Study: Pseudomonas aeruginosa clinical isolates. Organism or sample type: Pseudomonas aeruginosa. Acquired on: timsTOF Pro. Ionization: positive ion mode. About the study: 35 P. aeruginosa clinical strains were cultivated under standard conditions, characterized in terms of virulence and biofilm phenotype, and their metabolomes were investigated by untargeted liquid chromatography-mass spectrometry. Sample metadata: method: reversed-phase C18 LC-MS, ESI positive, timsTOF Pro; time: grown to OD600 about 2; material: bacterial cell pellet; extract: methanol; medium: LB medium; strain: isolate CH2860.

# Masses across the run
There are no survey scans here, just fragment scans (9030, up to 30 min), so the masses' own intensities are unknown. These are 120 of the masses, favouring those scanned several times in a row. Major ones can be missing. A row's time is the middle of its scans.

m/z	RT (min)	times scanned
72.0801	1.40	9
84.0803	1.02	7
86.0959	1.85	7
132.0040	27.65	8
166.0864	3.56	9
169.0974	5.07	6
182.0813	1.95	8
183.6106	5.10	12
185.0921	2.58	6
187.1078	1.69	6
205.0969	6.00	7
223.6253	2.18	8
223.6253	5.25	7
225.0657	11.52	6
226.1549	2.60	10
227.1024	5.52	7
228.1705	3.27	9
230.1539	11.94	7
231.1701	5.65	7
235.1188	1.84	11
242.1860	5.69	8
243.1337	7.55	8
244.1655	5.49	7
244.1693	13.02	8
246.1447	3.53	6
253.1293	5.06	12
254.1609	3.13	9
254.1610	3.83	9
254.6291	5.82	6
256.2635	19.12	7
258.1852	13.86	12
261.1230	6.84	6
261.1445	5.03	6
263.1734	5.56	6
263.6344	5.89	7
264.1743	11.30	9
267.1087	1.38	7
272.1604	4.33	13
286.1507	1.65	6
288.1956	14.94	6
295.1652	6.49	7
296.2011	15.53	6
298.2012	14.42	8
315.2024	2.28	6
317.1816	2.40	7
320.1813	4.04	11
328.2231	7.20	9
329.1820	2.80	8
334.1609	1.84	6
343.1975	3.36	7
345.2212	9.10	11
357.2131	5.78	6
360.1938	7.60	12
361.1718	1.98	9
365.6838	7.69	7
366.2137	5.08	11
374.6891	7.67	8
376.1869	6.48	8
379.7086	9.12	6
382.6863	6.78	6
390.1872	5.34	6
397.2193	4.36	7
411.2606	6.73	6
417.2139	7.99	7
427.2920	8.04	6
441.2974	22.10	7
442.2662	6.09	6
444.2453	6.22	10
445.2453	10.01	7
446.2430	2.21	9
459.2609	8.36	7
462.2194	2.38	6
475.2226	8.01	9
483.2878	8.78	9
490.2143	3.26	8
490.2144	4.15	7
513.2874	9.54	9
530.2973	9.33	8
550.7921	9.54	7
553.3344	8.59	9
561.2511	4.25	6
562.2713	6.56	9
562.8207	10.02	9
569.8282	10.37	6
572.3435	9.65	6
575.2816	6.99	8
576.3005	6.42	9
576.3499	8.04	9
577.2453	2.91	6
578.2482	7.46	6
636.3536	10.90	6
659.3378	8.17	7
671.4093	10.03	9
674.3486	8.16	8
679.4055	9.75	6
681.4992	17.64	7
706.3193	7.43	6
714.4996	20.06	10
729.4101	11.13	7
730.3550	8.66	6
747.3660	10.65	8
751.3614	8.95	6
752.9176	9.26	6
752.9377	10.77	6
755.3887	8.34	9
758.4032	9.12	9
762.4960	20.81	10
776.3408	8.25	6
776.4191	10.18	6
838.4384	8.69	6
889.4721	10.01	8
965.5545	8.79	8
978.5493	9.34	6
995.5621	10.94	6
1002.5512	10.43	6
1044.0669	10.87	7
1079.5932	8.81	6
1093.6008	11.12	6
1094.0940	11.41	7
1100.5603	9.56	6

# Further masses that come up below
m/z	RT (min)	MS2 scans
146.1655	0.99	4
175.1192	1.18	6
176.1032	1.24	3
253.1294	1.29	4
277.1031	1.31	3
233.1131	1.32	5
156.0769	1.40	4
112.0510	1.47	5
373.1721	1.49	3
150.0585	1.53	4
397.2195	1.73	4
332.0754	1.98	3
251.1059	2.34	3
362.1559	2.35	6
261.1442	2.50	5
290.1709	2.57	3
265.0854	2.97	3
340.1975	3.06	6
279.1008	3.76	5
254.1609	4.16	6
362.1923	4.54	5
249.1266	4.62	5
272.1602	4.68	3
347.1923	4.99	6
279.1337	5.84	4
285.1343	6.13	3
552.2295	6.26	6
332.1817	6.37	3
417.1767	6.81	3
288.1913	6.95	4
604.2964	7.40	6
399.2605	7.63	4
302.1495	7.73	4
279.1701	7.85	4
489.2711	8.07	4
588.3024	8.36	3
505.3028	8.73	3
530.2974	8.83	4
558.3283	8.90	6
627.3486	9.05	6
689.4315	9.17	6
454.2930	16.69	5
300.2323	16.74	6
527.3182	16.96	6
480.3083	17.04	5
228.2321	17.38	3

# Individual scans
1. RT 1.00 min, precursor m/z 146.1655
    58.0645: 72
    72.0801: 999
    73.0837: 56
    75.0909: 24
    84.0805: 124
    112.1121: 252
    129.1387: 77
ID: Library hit: spermidine; C7H19N3; [M+H]+; NCCCCNCCCN. Regioisomers cannot be ruled out by MS2. (Organic nitrogen compounds / Organonitrogen compounds).
Fragment ions: 58.0645: C3H8N+ (loss of C4H12N2); 72.0801: C4H10N+ (loss of C3H10N2); 75.0909: C3H11N2+ (loss of C4H9N); 129.1387: C7H17N2+ (loss of NH3)

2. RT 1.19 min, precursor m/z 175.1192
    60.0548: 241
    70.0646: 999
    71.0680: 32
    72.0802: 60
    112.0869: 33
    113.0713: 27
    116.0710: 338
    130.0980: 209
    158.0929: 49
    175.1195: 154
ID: Neutral formula C6H14N4O2 ([M+H]+); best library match Arginine, SMILES N=C(N)NCCCC(N)C(=O)O. A positional isomer or stereoisomer could give the same spectrum. Compound class: Carboxylic acids and derivatives.
Fragment ions: 70.0646: C4H8N+; 72.0802: C4H10N+; 112.0869: C5H10N3+ (loss of CH5NO2); 116.0710: C5H10NO2+ (loss of CH5N3); 130.0980: C5H12N3O+ (loss of CH3NO); 158.0929: C6H12N3O2+ (loss of NH3); 175.1195: precursor

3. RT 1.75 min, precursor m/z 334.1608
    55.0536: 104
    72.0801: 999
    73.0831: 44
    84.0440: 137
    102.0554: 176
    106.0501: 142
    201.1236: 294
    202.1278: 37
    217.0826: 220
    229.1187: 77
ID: Likely Val-Glu-Ser, CC(C)C(N)C(=O)NC(CCC(=O)O)C(=O)NC(CO)C(=O)O or a close isomer (C13H23N3O7, [M+H]+). Estimated probability 0.74.
Fragment ions: 55.0536: C4H7+; 72.0801: C4H10N+; 84.0440: C4H6NO+; 102.0554: C4H8NO2+; 106.0501: C3H8NO3+; 201.1236: C9H17N2O3+; 217.0826: C8H13N2O5+; 229.1187: C10H17N2O4+

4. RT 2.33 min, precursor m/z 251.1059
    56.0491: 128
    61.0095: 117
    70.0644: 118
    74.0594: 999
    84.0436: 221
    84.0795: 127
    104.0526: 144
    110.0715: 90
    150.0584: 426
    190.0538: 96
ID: Tentative: Thr-Met (C9H18N2O4S, [M+H]+), CSCCC(NC(=O)C(N)C(C)O)C(=O)O, or a close isomer. Belongs to Organic acids and derivatives / Carboxylic acids and derivatives.
Fragment ions: 56.0491: C3H6N+; 70.0644: C4H8N+; 74.0594: C3H8NO+; 84.0436: C4H6NO+; 104.0526: C4H10NS+; 150.0584: C5H12NO2S+; 190.0538: C7H12NO3S+ (loss of C2H7NO)

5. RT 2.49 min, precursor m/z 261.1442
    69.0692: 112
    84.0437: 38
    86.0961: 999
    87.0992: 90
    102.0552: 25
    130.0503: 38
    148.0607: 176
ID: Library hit: Leu-Glu; C11H20N2O5; [M+H]+; CC(C)CC(N)C(=O)NC(CCC(=O)O)C(=O)O. The spectrum does not separate it from Isoleucylglutamate (CCC(C)C(N)C(=O)NC(CCC(=O)O)C(=O)O). (Organic acids and derivatives / Carboxylic acids and derivatives).
Fragment ions: 69.0692: C5H9+; 84.0437: C4H6NO+; 86.0961: C5H12N+; 102.0552: C4H8NO2+; 130.0503: C5H8NO3+; 148.0607: C5H10NO4+

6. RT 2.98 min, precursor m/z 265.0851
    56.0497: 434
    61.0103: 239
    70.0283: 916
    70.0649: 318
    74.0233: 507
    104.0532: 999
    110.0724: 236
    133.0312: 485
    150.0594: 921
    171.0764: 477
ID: Tentatively CSCCC(NC(=O)CC(N)C(=O)O)C(=O)O (C9H16N2O5S, [M+H]+). Estimated probability 0.65.
Ranked candidates for C9H16N2O5S [M+H]+: CSCCC(NC(=O)CC(N)C(=O)O)C(=O)O, p=65%; Asp-Met, CSCCC(NC(=O)C(N)CC(=O)O)C(=O)O, p=4%; something else, p=31%
Fragment ions: 56.0497: C3H6N+; 61.0103: C2H5S+; 70.0283: C3H4NO+; 70.0649: C4H8N+; 74.0233: C2H4NO2+; 104.0532: C4H10NS+; 133.0312: C5H9O2S+; 150.0594: C5H12NO2S+; 171.0764: C7H11N2O3+ (loss of C2H6O2S)

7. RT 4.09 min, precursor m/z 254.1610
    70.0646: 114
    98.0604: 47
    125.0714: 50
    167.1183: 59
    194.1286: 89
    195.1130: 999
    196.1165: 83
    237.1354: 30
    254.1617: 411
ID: [M+H]+ of C11H19N5O2; a weak lead is Verpacamide A, NC(N)=NCCCC1NC(=O)C2CCCN2C1=O or something close to it. Estimated probability 0.60. Class: Carboxylic acids and derivatives.
Fragment ions: 70.0646: C4H8N+; 98.0604: C5H8NO+; 125.0714: C6H9N2O+; 167.1183: C9H15N2O+ (loss of C2H5N3O); 194.1286: C10H16N3O+ (loss of CH4N2O); 195.1130: C10H15N2O2+ (loss of CH5N3); 254.1617: precursor

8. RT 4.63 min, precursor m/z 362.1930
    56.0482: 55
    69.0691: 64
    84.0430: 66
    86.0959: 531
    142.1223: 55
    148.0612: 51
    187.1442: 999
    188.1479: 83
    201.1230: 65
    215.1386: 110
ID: [M+H]+ of C15H27N3O7; a weak lead is Thr-Ile-Glu, CCC(C)C(NC(=O)C(N)C(C)O)C(=O)NC(CCC(=O)O)C(=O)O or something close to it. Estimated probability 0.52.
Ranked candidates for C15H27N3O7 [M+H]+: Thr-Ile-Glu, CCC(C)C(NC(=O)C(N)C(C)O)C(=O)NC(CCC(=O)O)C(=O)O, p=41%; something else, p=59%
Fragment ions: 69.0691: C5H9+; 86.0959: C5H12N+; 142.1223: C8H16NO+; 148.0612: C5H10NO4+; 187.1442: C9H19N2O2+; 201.1230: C9H17N2O3+; 215.1386: C10H19N2O3+

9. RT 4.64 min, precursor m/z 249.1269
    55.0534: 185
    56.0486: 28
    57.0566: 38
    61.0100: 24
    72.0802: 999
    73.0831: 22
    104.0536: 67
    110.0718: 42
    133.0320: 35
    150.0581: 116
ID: C10H20N2O3S, [M+H]+, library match (level 2). SMILES O=C(O)C(CCSC)NC(=O)C(N)C(C)C A positional isomer or stereoisomer could give the same spectrum. Compound class: Organic acids and derivatives / Carboxylic acids and derivatives.
Fragment ions: 55.0534: C4H7+; 56.0486: C3H6N+; 72.0802: C4H10N+ valine immonium; 104.0536: C4H10NS+; 133.0320: C5H9O2S+; 150.0581: C5H12NO2S+ (loss of C5H9NO)

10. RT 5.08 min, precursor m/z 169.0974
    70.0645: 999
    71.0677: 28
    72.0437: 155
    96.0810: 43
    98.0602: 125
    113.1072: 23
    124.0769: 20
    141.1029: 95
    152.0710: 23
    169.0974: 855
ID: [M+H]+ of C8H12N2O2, probably Cyclo(-Ala-Pro), CC1N=C(O)C2CCCN2C1=O. Estimated probability 0.71. Class: Carboxylic acids and derivatives.
Ranked candidates for C8H12N2O2 [M+H]+: Cyclo(-Ala-Pro), CC1N=C(O)C2CCCN2C1=O, p=71%; something else, p=29%
Fragment ions: 70.0645: C4H8N+ pyrrolinium (proline/pyrrolidine immonium); 72.0437: C3H6NO+ (loss of C5H7NO); 96.0810: C6H10N+ (loss of C2H3NO2); 98.0602: C5H8NO+ (loss of C3H5NO); 141.1029: C7H13N2O+ (loss of CO); 169.0974: precursor

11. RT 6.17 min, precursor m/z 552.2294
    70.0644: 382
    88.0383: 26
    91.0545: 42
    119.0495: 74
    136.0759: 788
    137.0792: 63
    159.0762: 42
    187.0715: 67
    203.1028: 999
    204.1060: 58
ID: [M+H]+ of C24H33N5O10; a weak lead is CC(NC(=O)C(N)CC(=O)O)C(=O)NC(Cc1ccc(O)cc1)C(=O)N1CCCC1C(=O)NC(CO)C(=O)O or something close to it. Estimated probability 0.52. Class: Polypeptides.
Ranked candidates for C24H33N5O10 [M+H]+: CC(NC(=O)C(N)CC(=O)O)C(=O)NC(Cc1ccc(O)cc1)C(=O)N1CCCC1C(=O)NC(CO)C(=O)O, p=24%; NCC(=O)NC(CCC(=O)O)C(=O)NC(Cc1ccc(O)cc1)C(=O)N1CCCC1C(=O)NC(CO)C(=O)O (in silico), p=3%; something else, p=73%
Fragment ions: 70.0644: C4H8N+; 91.0545: C7H7+; 119.0495: C8H7O+; 136.0759: C8H10NO+; 159.0762: C6H11N2O3+; 187.0715: C7H11N2O4+; 203.1028: C8H15N2O4+

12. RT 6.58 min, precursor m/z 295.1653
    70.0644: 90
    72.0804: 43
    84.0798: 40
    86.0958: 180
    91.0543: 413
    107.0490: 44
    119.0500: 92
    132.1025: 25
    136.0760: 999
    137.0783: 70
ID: C15H22N2O4, [M+H]+: H-Tyr-Leu-OH or an isomer (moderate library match). CC(C)CC(NC(=O)C(N)Cc1ccc(O)cc1)C(=O)O The isomer H-Tyr-Ile-OH (CCC(C)C(NC(=O)C(N)Cc1ccc(O)cc1)C(=O)O) fits about as well. Class: Organic acids and derivatives / Carboxylic acids and derivatives.
Fragment ions: 70.0644: C4H8N+; 72.0804: C4H10N+; 84.0798: C5H10N+; 86.0958: C5H12N+; 91.0543: C7H7+; 119.0500: C8H7O+; 132.1025: C6H14NO2+; 136.0760: C8H10NO+

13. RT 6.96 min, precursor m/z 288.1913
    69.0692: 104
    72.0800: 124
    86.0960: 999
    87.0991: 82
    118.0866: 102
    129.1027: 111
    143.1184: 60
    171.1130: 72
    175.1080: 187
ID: [M+H]+ of C13H25N3O4; a weak lead is Ile-Gly-Val, CCC(C)C(N)C(=O)NCC(=O)NC(C(=O)O)C(C)C or something close to it. Estimated probability 0.57. Class: Polypeptides.
Fragment ions: 69.0692: C5H9+; 72.0800: C4H10N+; 86.0960: C5H12N+; 118.0866: C5H12NO2+; 129.1027: C6H13N2O+; 143.1184: C7H15N2O+; 171.1130: C8H15N2O2+; 175.1080: C7H15N2O3+

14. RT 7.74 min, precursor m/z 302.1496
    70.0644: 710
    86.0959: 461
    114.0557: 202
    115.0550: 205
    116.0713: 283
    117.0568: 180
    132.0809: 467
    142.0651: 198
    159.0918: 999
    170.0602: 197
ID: Likely trp-pro, NC(Cc1c[nH]c2ccccc12)C(=O)N1CCCC1C(=O)O or a close isomer (C16H19N3O3, [M+H]+). Estimated probability 0.86. Class: Carboxylic acids and derivatives.
Ranked candidates for C16H19N3O3 [M+H]+: trp-pro, NC(Cc1c[nH]c2ccccc12)C(=O)N1CCCC1C(=O)O, p=48%; something else, p=52%
Fragment ions: 70.0644: C4H8N+; 86.0959: C5H12N+; 114.0557: C5H8NO2+; 115.0550: C9H7+; 116.0713: C5H10NO2+; 117.0568: C8H7N+•; 132.0809: C9H10N+; 142.0651: C10H8N+; 159.0918: C10H11N2+; 170.0602: C11H8NO+

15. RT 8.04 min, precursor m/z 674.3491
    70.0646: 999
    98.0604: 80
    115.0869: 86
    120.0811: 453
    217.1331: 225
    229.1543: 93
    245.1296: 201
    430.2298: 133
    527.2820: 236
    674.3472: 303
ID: [M+H]+ of C32H47N7O9; a weak lead is CC(C)C(NC(=O)C(CO)NC(=O)C(CCC(N)=O)NC(=O)C1CCCN1C(=O)C1CCCN1C(=O)C(N)Cc1ccccc1)C(=O)O or something close to it. Estimated probability 0.67. Class: Polypeptides.
Fragment ions: 70.0646: C4H8N+; 98.0604: C5H8NO+; 115.0869: C5H11N2O+; 120.0811: C8H10N+; 217.1331: C13H17N2O+; 229.1543: C11H21N2O3+; 245.1296: C14H17N2O2+; 430.2298: C18H32N5O7+; 527.2820: C23H39N6O8+; 674.3472: precursor

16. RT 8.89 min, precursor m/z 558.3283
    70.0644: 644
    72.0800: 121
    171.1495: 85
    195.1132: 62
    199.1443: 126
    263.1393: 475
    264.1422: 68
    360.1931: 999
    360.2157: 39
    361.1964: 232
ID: Likely CC(C)C(N)C(=O)NC(C(=O)N1CCCC1C(=O)N1CCCC1C(=O)NC(Cc1ccccc1)C(=O)O)C(C)C or a close isomer (C29H43N5O6, [M+H]+). Estimated probability 0.79. Class: Polypeptides.
Fragment ions: 70.0644: C4H8N+; 72.0800: C4H10N+; 171.1495: C9H19N2O+; 195.1132: C10H15N2O2+; 199.1443: C10H19N2O2+; 263.1393: C14H19N2O3+; 360.1931: C19H26N3O4+

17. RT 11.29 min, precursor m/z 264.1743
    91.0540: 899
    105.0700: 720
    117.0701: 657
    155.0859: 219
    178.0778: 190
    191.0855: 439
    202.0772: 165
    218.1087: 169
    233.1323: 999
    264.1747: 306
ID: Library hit: Nortriptyline; C19H21N; [M+H]+; CNCCC=C1c2ccccc2CCc2ccccc21. (Dibenzocycloheptenes).
Fragment ions: 91.0540: C7H7+ benzyl/tropylium; 105.0700: C8H9+; 117.0701: C9H9+; 155.0859: C12H11+; 178.0778: C14H10+•; 191.0855: C15H11+ (loss of C4H11N); 218.1087: C17H14+•; 233.1323: C18H17+ (loss of CH5N); 264.1747: precursor

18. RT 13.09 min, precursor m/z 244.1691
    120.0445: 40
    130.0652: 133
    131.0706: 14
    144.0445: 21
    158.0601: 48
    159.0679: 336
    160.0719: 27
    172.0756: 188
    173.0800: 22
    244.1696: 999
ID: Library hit: HHQ; C16H21NO; [M+H]+; C(CCCCCC)c1cc(=O)c2ccccc2[nH]1. Isomers are not excluded. Belongs to Organoheterocyclic compounds / Quinolines and derivatives.
Fragment ions: 120.0445: C7H6NO+; 130.0652: C9H8N+; 144.0445: C9H6NO+; 158.0601: C10H8NO+ (loss of C6H14); 159.0679: C10H9NO+•; 172.0756: C11H10NO+ (loss of C5H12); 244.1696: precursor

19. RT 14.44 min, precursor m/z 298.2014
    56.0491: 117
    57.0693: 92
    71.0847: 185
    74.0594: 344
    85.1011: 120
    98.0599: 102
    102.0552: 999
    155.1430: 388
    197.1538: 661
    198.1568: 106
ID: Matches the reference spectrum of 3-oxo-C12 homoserine lactone. Formula C16H27NO4, ion [M+H]+, structure CCCCCCCCCC(=O)CC(=O)NC1CCOC1=O. No standard was run, so an isomer is possible. Class: Organic acids and derivatives > Carboxylic acids and derivatives.
Fragment ions: 56.0491: C3H6N+; 57.0693: C4H9+; 71.0847: C5H11+; 74.0594: C3H8NO+; 85.1011: C6H13+; 98.0599: C5H8NO+; 102.0552: C4H8NO2+; 155.1430: C10H19O+; 197.1538: C12H21O2+

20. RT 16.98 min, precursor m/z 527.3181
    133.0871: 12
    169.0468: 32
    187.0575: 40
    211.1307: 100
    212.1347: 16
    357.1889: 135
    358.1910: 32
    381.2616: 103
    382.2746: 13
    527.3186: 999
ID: Likely Rha-C10-C10, CCCCCCCC(CC(=O)O)OC(=O)CC(CCCCCCC)OC1OC(C)C(O)C(O)C1O or a close isomer (C26H48O9, [M+Na]+). Estimated probability 0.80. Class: Fatty Acyls.
Fragment ions: 169.0468: C6H10NaO4+; 187.0575: C6H12NaO5+; 211.1307: C10H20NaO3+; 357.1889: C16H30NaO7+; 381.2616: C20H38NaO5+; 527.3186: precursor

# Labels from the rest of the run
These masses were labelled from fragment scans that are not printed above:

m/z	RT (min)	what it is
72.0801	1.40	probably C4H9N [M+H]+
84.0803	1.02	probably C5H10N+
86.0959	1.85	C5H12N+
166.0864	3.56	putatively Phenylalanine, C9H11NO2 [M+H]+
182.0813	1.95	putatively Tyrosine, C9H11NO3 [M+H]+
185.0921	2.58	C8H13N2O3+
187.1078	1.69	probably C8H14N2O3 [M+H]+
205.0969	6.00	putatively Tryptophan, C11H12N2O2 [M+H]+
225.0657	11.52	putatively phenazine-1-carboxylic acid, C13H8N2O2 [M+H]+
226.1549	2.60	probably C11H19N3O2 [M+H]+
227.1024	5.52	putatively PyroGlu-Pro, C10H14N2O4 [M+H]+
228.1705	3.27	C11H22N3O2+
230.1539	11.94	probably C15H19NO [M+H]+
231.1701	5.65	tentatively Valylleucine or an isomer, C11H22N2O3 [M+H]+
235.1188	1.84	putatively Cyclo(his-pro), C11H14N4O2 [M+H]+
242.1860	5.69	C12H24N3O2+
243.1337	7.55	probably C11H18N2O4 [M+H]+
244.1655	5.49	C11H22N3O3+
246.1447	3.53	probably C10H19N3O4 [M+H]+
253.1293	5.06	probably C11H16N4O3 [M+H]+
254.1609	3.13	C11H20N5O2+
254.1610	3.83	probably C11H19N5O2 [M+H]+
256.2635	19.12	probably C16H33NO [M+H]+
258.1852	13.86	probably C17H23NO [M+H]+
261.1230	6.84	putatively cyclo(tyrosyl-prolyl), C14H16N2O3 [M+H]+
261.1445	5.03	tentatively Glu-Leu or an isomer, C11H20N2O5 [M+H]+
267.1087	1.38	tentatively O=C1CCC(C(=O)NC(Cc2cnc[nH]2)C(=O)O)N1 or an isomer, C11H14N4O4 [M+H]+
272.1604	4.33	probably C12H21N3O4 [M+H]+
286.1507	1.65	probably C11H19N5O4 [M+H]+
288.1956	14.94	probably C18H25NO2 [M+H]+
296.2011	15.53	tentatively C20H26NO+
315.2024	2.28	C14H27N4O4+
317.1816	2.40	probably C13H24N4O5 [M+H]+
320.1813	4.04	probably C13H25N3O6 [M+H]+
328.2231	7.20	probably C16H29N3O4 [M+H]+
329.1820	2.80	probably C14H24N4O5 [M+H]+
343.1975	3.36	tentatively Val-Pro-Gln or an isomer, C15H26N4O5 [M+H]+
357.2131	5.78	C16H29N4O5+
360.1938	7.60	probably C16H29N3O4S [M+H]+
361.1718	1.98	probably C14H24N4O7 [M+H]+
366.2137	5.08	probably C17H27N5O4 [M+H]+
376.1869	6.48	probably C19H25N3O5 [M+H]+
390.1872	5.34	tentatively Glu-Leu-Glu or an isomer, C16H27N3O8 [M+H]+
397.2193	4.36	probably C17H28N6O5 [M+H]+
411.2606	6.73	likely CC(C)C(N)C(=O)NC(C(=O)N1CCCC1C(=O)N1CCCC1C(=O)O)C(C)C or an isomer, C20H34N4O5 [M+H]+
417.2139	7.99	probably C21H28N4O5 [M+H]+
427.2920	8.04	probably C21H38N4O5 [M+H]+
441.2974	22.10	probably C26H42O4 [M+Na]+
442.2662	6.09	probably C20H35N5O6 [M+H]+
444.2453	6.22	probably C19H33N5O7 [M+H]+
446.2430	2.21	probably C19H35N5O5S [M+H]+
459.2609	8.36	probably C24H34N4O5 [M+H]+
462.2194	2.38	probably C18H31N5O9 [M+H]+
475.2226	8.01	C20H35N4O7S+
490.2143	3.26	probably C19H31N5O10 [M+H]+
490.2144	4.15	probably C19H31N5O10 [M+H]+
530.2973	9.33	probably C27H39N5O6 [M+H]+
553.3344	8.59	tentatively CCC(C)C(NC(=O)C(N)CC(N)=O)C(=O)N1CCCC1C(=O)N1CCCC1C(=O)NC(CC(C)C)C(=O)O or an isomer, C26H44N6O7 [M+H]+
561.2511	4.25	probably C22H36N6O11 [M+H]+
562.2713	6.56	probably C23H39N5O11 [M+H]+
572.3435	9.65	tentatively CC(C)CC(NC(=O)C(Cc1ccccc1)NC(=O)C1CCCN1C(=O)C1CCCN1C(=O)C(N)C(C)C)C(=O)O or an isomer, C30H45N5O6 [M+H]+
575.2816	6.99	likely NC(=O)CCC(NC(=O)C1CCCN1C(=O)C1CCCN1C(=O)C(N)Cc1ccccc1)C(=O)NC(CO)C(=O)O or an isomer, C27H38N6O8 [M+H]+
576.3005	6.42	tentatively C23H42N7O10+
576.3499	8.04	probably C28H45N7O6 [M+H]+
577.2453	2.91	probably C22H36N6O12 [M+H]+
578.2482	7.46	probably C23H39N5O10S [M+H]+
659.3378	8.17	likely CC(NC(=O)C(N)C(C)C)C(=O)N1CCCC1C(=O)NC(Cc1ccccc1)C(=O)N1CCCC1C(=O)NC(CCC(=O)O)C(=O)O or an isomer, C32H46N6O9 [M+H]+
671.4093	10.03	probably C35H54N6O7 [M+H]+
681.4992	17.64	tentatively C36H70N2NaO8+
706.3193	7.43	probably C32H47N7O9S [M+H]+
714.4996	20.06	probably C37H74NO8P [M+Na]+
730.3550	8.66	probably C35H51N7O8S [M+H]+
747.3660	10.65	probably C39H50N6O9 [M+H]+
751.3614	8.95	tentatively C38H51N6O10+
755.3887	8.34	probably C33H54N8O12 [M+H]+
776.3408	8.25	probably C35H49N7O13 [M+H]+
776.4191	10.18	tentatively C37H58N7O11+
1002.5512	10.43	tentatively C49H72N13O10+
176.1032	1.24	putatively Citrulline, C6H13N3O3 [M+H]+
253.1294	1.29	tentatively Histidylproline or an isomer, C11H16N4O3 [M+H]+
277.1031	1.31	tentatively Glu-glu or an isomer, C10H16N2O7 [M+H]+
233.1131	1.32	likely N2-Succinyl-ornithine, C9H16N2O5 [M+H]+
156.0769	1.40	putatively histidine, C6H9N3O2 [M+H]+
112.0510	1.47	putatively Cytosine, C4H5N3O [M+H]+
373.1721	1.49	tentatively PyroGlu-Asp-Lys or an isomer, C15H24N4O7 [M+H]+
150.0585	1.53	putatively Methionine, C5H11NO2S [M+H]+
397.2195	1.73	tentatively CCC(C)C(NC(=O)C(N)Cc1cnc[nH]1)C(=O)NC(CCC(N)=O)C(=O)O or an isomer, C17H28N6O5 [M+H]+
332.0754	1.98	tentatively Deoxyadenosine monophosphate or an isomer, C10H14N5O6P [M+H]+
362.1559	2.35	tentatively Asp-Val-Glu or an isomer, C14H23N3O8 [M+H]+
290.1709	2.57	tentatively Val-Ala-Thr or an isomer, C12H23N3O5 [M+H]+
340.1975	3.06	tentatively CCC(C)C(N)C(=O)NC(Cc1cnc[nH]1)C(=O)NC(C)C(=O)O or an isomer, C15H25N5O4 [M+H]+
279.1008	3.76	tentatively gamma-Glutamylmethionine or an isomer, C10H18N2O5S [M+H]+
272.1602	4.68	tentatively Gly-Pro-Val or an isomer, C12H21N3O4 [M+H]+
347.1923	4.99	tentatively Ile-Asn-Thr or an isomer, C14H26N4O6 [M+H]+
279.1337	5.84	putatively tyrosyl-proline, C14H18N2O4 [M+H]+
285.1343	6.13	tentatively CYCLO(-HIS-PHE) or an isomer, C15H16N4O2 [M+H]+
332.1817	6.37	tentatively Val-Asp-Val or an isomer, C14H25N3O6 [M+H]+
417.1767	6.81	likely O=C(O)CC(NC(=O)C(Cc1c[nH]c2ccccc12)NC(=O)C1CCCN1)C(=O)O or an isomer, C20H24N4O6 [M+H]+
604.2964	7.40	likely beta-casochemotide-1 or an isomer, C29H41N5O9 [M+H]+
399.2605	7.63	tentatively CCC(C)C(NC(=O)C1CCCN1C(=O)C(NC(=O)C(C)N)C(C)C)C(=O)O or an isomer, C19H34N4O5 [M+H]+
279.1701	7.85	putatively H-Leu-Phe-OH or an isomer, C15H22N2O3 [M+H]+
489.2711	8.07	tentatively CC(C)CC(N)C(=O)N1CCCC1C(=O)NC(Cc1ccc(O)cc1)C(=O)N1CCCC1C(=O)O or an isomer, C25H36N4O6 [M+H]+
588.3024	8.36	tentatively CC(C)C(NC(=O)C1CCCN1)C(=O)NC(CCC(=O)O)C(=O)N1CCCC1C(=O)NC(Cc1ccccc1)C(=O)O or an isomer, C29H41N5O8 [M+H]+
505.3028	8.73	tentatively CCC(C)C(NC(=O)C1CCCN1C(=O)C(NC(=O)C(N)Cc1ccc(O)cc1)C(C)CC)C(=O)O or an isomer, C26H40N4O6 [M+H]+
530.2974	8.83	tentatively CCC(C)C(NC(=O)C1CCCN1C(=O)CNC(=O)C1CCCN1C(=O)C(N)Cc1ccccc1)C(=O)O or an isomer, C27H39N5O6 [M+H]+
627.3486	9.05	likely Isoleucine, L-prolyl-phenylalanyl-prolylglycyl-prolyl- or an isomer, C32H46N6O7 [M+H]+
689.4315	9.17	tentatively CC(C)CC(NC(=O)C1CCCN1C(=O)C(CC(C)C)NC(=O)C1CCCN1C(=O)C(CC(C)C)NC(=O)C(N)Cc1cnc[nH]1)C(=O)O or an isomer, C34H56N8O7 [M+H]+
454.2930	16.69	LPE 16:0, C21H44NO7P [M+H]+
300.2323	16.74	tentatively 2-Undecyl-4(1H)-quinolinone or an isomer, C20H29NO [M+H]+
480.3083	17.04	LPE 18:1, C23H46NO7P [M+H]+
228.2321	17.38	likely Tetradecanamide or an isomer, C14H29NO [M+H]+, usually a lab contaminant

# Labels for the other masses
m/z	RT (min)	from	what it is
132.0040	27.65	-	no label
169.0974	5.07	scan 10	likely Cyclo(-Ala-Pro), C8H12N2O2 [M+H]+
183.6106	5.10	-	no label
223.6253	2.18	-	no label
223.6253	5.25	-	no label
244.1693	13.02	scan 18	putatively HHQ, C16H21NO [M+H]+
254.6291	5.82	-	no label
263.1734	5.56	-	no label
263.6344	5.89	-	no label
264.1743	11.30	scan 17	putatively Nortriptyline, C19H21N [M+H]+
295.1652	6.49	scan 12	tentatively H-Tyr-Leu-OH or an isomer, C15H22N2O4 [M+H]+
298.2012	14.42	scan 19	putatively 3-oxo-C12 homoserine lactone, C16H27NO4 [M+H]+
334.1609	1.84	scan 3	likely Val-Glu-Ser or an isomer, C13H23N3O7 [M+H]+
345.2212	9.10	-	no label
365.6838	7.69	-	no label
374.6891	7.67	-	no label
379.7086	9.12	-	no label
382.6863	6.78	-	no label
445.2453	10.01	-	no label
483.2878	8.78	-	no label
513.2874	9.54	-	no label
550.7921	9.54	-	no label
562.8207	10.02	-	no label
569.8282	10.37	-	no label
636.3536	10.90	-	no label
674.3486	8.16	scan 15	tentatively CC(C)C(NC(=O)C(CO)NC(=O)C(CCC(N)=O)NC(=O)C1CCCN1C(=O)C1CCCN1C(=O)C(N)Cc1ccccc1)C(=O)O or an isomer, C32H47N7O9 [M+H]+
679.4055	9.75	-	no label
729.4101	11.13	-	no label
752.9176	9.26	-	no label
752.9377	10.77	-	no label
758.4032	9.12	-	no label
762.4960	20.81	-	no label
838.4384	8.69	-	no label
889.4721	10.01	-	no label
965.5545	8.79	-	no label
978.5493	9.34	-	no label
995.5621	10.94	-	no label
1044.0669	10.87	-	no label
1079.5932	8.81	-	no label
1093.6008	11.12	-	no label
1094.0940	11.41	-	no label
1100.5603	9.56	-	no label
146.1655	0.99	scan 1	putatively spermidine, C7H19N3 [M+H]+
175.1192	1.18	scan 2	putatively Arginine, C6H14N4O2 [M+H]+
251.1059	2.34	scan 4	tentatively Thr-Met or an isomer, C9H18N2O4S [M+H]+
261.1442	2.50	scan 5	putatively Leu-Glu or an isomer, C11H20N2O5 [M+H]+
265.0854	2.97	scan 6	tentatively CSCCC(NC(=O)CC(N)C(=O)O)C(=O)O, C9H16N2O5S [M+H]+
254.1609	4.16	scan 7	tentatively Verpacamide A or an isomer, C11H19N5O2 [M+H]+
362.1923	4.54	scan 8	tentatively Thr-Ile-Glu or an isomer, C15H27N3O7 [M+H]+
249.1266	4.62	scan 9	putatively CSCCC(NC(=O)C(N)C(C)C)C(=O)O, C10H20N2O3S [M+H]+
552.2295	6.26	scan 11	tentatively CC(NC(=O)C(N)CC(=O)O)C(=O)NC(Cc1ccc(O)cc1)C(=O)N1CCCC1C(=O)NC(CO)C(=O)O or an isomer, C24H33N5O10 [M+H]+
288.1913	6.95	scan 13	tentatively Ile-Gly-Val or an isomer, C13H25N3O4 [M+H]+
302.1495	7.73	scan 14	likely trp-pro or an isomer, C16H19N3O3 [M+H]+
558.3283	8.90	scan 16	likely CC(C)C(N)C(=O)NC(C(=O)N1CCCC1C(=O)N1CCCC1C(=O)NC(Cc1ccccc1)C(=O)O)C(C)C or an isomer, C29H43N5O6 [M+H]+
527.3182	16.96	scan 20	likely Rha-C10-C10 or an isomer, C26H48O9 [M+Na]+

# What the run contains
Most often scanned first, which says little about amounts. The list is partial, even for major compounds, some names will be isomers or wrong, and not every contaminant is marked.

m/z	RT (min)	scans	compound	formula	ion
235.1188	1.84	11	putatively Cyclo(his-pro)	C11H14N4O2	[M+H]+
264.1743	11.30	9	putatively Nortriptyline	C19H21N	[M+H]+
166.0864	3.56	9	putatively Phenylalanine	C9H11NO2	[M+H]+
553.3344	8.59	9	tentatively CCC(C)C(NC(=O)C(N)CC(N)=O)C(=O)N1CCCC1C(=O)N1CCCC1C(=O)NC(CC(C)C)C(=O)O or an isomer	C26H44N6O7	[M+H]+
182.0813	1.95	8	putatively Tyrosine	C9H11NO3	[M+H]+
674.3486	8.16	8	tentatively CC(C)C(NC(=O)C(CO)NC(=O)C(CCC(N)=O)NC(=O)C1CCCN1C(=O)C1CCCN1C(=O)C(N)Cc1ccccc1)C(=O)O or an isomer	C32H47N7O9	[M+H]+
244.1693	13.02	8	putatively HHQ	C16H21NO	[M+H]+
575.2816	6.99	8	likely NC(=O)CCC(NC(=O)C1CCCN1C(=O)C1CCCN1C(=O)C(N)Cc1ccccc1)C(=O)NC(CO)C(=O)O or an isomer	C27H38N6O8	[M+H]+
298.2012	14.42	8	putatively 3-oxo-C12 homoserine lactone	C16H27NO4	[M+H]+
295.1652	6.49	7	tentatively H-Tyr-Leu-OH or an isomer	C15H22N2O4	[M+H]+
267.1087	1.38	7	tentatively O=C1CCC(C(=O)NC(Cc2cnc[nH]2)C(=O)O)N1 or an isomer	C11H14N4O4	[M+H]+
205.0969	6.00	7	putatively Tryptophan	C11H12N2O2	[M+H]+
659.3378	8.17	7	likely CC(NC(=O)C(N)C(C)C)C(=O)N1CCCC1C(=O)NC(Cc1ccccc1)C(=O)N1CCCC1C(=O)NC(CCC(=O)O)C(=O)O or an isomer	C32H46N6O9	[M+H]+
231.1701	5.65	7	tentatively Valylleucine or an isomer	C11H22N2O3	[M+H]+
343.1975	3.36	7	tentatively Val-Pro-Gln or an isomer	C15H26N4O5	[M+H]+
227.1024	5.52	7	putatively PyroGlu-Pro	C10H14N2O4	[M+H]+
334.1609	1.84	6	likely Val-Glu-Ser or an isomer	C13H23N3O7	[M+H]+
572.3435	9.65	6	tentatively CC(C)CC(NC(=O)C(Cc1ccccc1)NC(=O)C1CCCN1C(=O)C1CCCN1C(=O)C(N)C(C)C)C(=O)O or an isomer	C30H45N5O6	[M+H]+
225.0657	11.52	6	putatively phenazine-1-carboxylic acid	C13H8N2O2	[M+H]+
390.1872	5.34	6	tentatively Glu-Leu-Glu or an isomer	C16H27N3O8	[M+H]+
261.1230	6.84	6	putatively cyclo(tyrosyl-prolyl)	C14H16N2O3	[M+H]+
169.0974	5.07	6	likely Cyclo(-Ala-Pro)	C8H12N2O2	[M+H]+
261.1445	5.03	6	tentatively Glu-Leu or an isomer	C11H20N2O5	[M+H]+
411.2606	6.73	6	likely CC(C)C(N)C(=O)NC(C(=O)N1CCCC1C(=O)N1CCCC1C(=O)O)C(C)C or an isomer	C20H34N4O5	[M+H]+
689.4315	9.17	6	tentatively CC(C)CC(NC(=O)C1CCCN1C(=O)C(CC(C)C)NC(=O)C1CCCN1C(=O)C(CC(C)C)NC(=O)C(N)Cc1cnc[nH]1)C(=O)O or an isomer	C34H56N8O7	[M+H]+
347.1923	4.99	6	tentatively Ile-Asn-Thr or an isomer	C14H26N4O6	[M+H]+
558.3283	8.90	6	likely CC(C)C(N)C(=O)NC(C(=O)N1CCCC1C(=O)N1CCCC1C(=O)NC(Cc1ccccc1)C(=O)O)C(C)C or an isomer	C29H43N5O6	[M+H]+
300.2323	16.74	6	tentatively 2-Undecyl-4(1H)-quinolinone or an isomer	C20H29NO	[M+H]+
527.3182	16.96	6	likely Rha-C10-C10 or an isomer	C26H48O9	[M+Na]+
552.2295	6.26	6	tentatively CC(NC(=O)C(N)CC(=O)O)C(=O)NC(Cc1ccc(O)cc1)C(=O)N1CCCC1C(=O)NC(CO)C(=O)O or an isomer	C24H33N5O10	[M+H]+
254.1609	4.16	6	tentatively Verpacamide A or an isomer	C11H19N5O2	[M+H]+
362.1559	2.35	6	tentatively Asp-Val-Glu or an isomer	C14H23N3O8	[M+H]+
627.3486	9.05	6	likely Isoleucine, L-prolyl-phenylalanyl-prolylglycyl-prolyl- or an isomer	C32H46N6O7	[M+H]+
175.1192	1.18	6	putatively Arginine	C6H14N4O2	[M+H]+
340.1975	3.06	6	tentatively CCC(C)C(N)C(=O)NC(Cc1cnc[nH]1)C(=O)NC(C)C(=O)O or an isomer	C15H25N5O4	[M+H]+
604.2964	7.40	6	likely beta-casochemotide-1 or an isomer	C29H41N5O9	[M+H]+
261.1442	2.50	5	putatively Leu-Glu or an isomer	C11H20N2O5	[M+H]+
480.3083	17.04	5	LPE 18:1	C23H46NO7P	[M+H]+
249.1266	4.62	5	putatively CSCCC(NC(=O)C(N)C(C)C)C(=O)O	C10H20N2O3S	[M+H]+
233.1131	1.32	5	likely N2-Succinyl-ornithine	C9H16N2O5	[M+H]+
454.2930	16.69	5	LPE 16:0	C21H44NO7P	[M+H]+
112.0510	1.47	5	putatively Cytosine	C4H5N3O	[M+H]+
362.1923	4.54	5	tentatively Thr-Ile-Glu or an isomer	C15H27N3O7	[M+H]+
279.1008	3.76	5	tentatively gamma-Glutamylmethionine or an isomer	C10H18N2O5S	[M+H]+
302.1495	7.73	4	likely trp-pro or an isomer	C16H19N3O3	[M+H]+
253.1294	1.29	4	tentatively Histidylproline or an isomer	C11H16N4O3	[M+H]+
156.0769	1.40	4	putatively histidine	C6H9N3O2	[M+H]+
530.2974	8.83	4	tentatively CCC(C)C(NC(=O)C1CCCN1C(=O)CNC(=O)C1CCCN1C(=O)C(N)Cc1ccccc1)C(=O)O or an isomer	C27H39N5O6	[M+H]+
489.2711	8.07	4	tentatively CC(C)CC(N)C(=O)N1CCCC1C(=O)NC(Cc1ccc(O)cc1)C(=O)N1CCCC1C(=O)O or an isomer	C25H36N4O6	[M+H]+
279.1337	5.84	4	putatively tyrosyl-proline	C14H18N2O4	[M+H]+
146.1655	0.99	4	putatively spermidine	C7H19N3	[M+H]+
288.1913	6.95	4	tentatively Ile-Gly-Val or an isomer	C13H25N3O4	[M+H]+
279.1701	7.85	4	putatively H-Leu-Phe-OH or an isomer	C15H22N2O3	[M+H]+
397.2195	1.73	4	tentatively CCC(C)C(NC(=O)C(N)Cc1cnc[nH]1)C(=O)NC(CCC(N)=O)C(=O)O or an isomer	C17H28N6O5	[M+H]+
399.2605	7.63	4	tentatively CCC(C)C(NC(=O)C1CCCN1C(=O)C(NC(=O)C(C)N)C(C)C)C(=O)O or an isomer	C19H34N4O5	[M+H]+
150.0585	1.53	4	putatively Methionine	C5H11NO2S	[M+H]+
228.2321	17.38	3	likely Tetradecanamide or an isomer, usually a lab contaminant	C14H29NO	[M+H]+
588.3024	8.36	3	tentatively CC(C)C(NC(=O)C1CCCN1)C(=O)NC(CCC(=O)O)C(=O)N1CCCC1C(=O)NC(Cc1ccccc1)C(=O)O or an isomer	C29H41N5O8	[M+H]+
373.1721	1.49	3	tentatively PyroGlu-Asp-Lys or an isomer	C15H24N4O7	[M+H]+
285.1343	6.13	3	tentatively CYCLO(-HIS-PHE) or an isomer	C15H16N4O2	[M+H]+
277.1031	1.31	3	tentatively Glu-glu or an isomer	C10H16N2O7	[M+H]+
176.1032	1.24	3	putatively Citrulline	C6H13N3O3	[M+H]+
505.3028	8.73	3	tentatively CCC(C)C(NC(=O)C1CCCN1C(=O)C(NC(=O)C(N)Cc1ccc(O)cc1)C(C)CC)C(=O)O or an isomer	C26H40N4O6	[M+H]+
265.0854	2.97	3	tentatively CSCCC(NC(=O)CC(N)C(=O)O)C(=O)O	C9H16N2O5S	[M+H]+
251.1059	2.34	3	tentatively Thr-Met or an isomer	C9H18N2O4S	[M+H]+
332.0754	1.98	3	tentatively Deoxyadenosine monophosphate or an isomer	C10H14N5O6P	[M+H]+
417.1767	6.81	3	likely O=C(O)CC(NC(=O)C(Cc1c[nH]c2ccccc12)NC(=O)C1CCCN1)C(=O)O or an isomer	C20H24N4O6	[M+H]+
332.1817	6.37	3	tentatively Val-Asp-Val or an isomer	C14H25N3O6	[M+H]+
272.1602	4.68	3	tentatively Gly-Pro-Val or an isomer	C12H21N3O4	[M+H]+
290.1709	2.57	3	tentatively Val-Ala-Thr or an isomer	C12H23N3O5	[M+H]+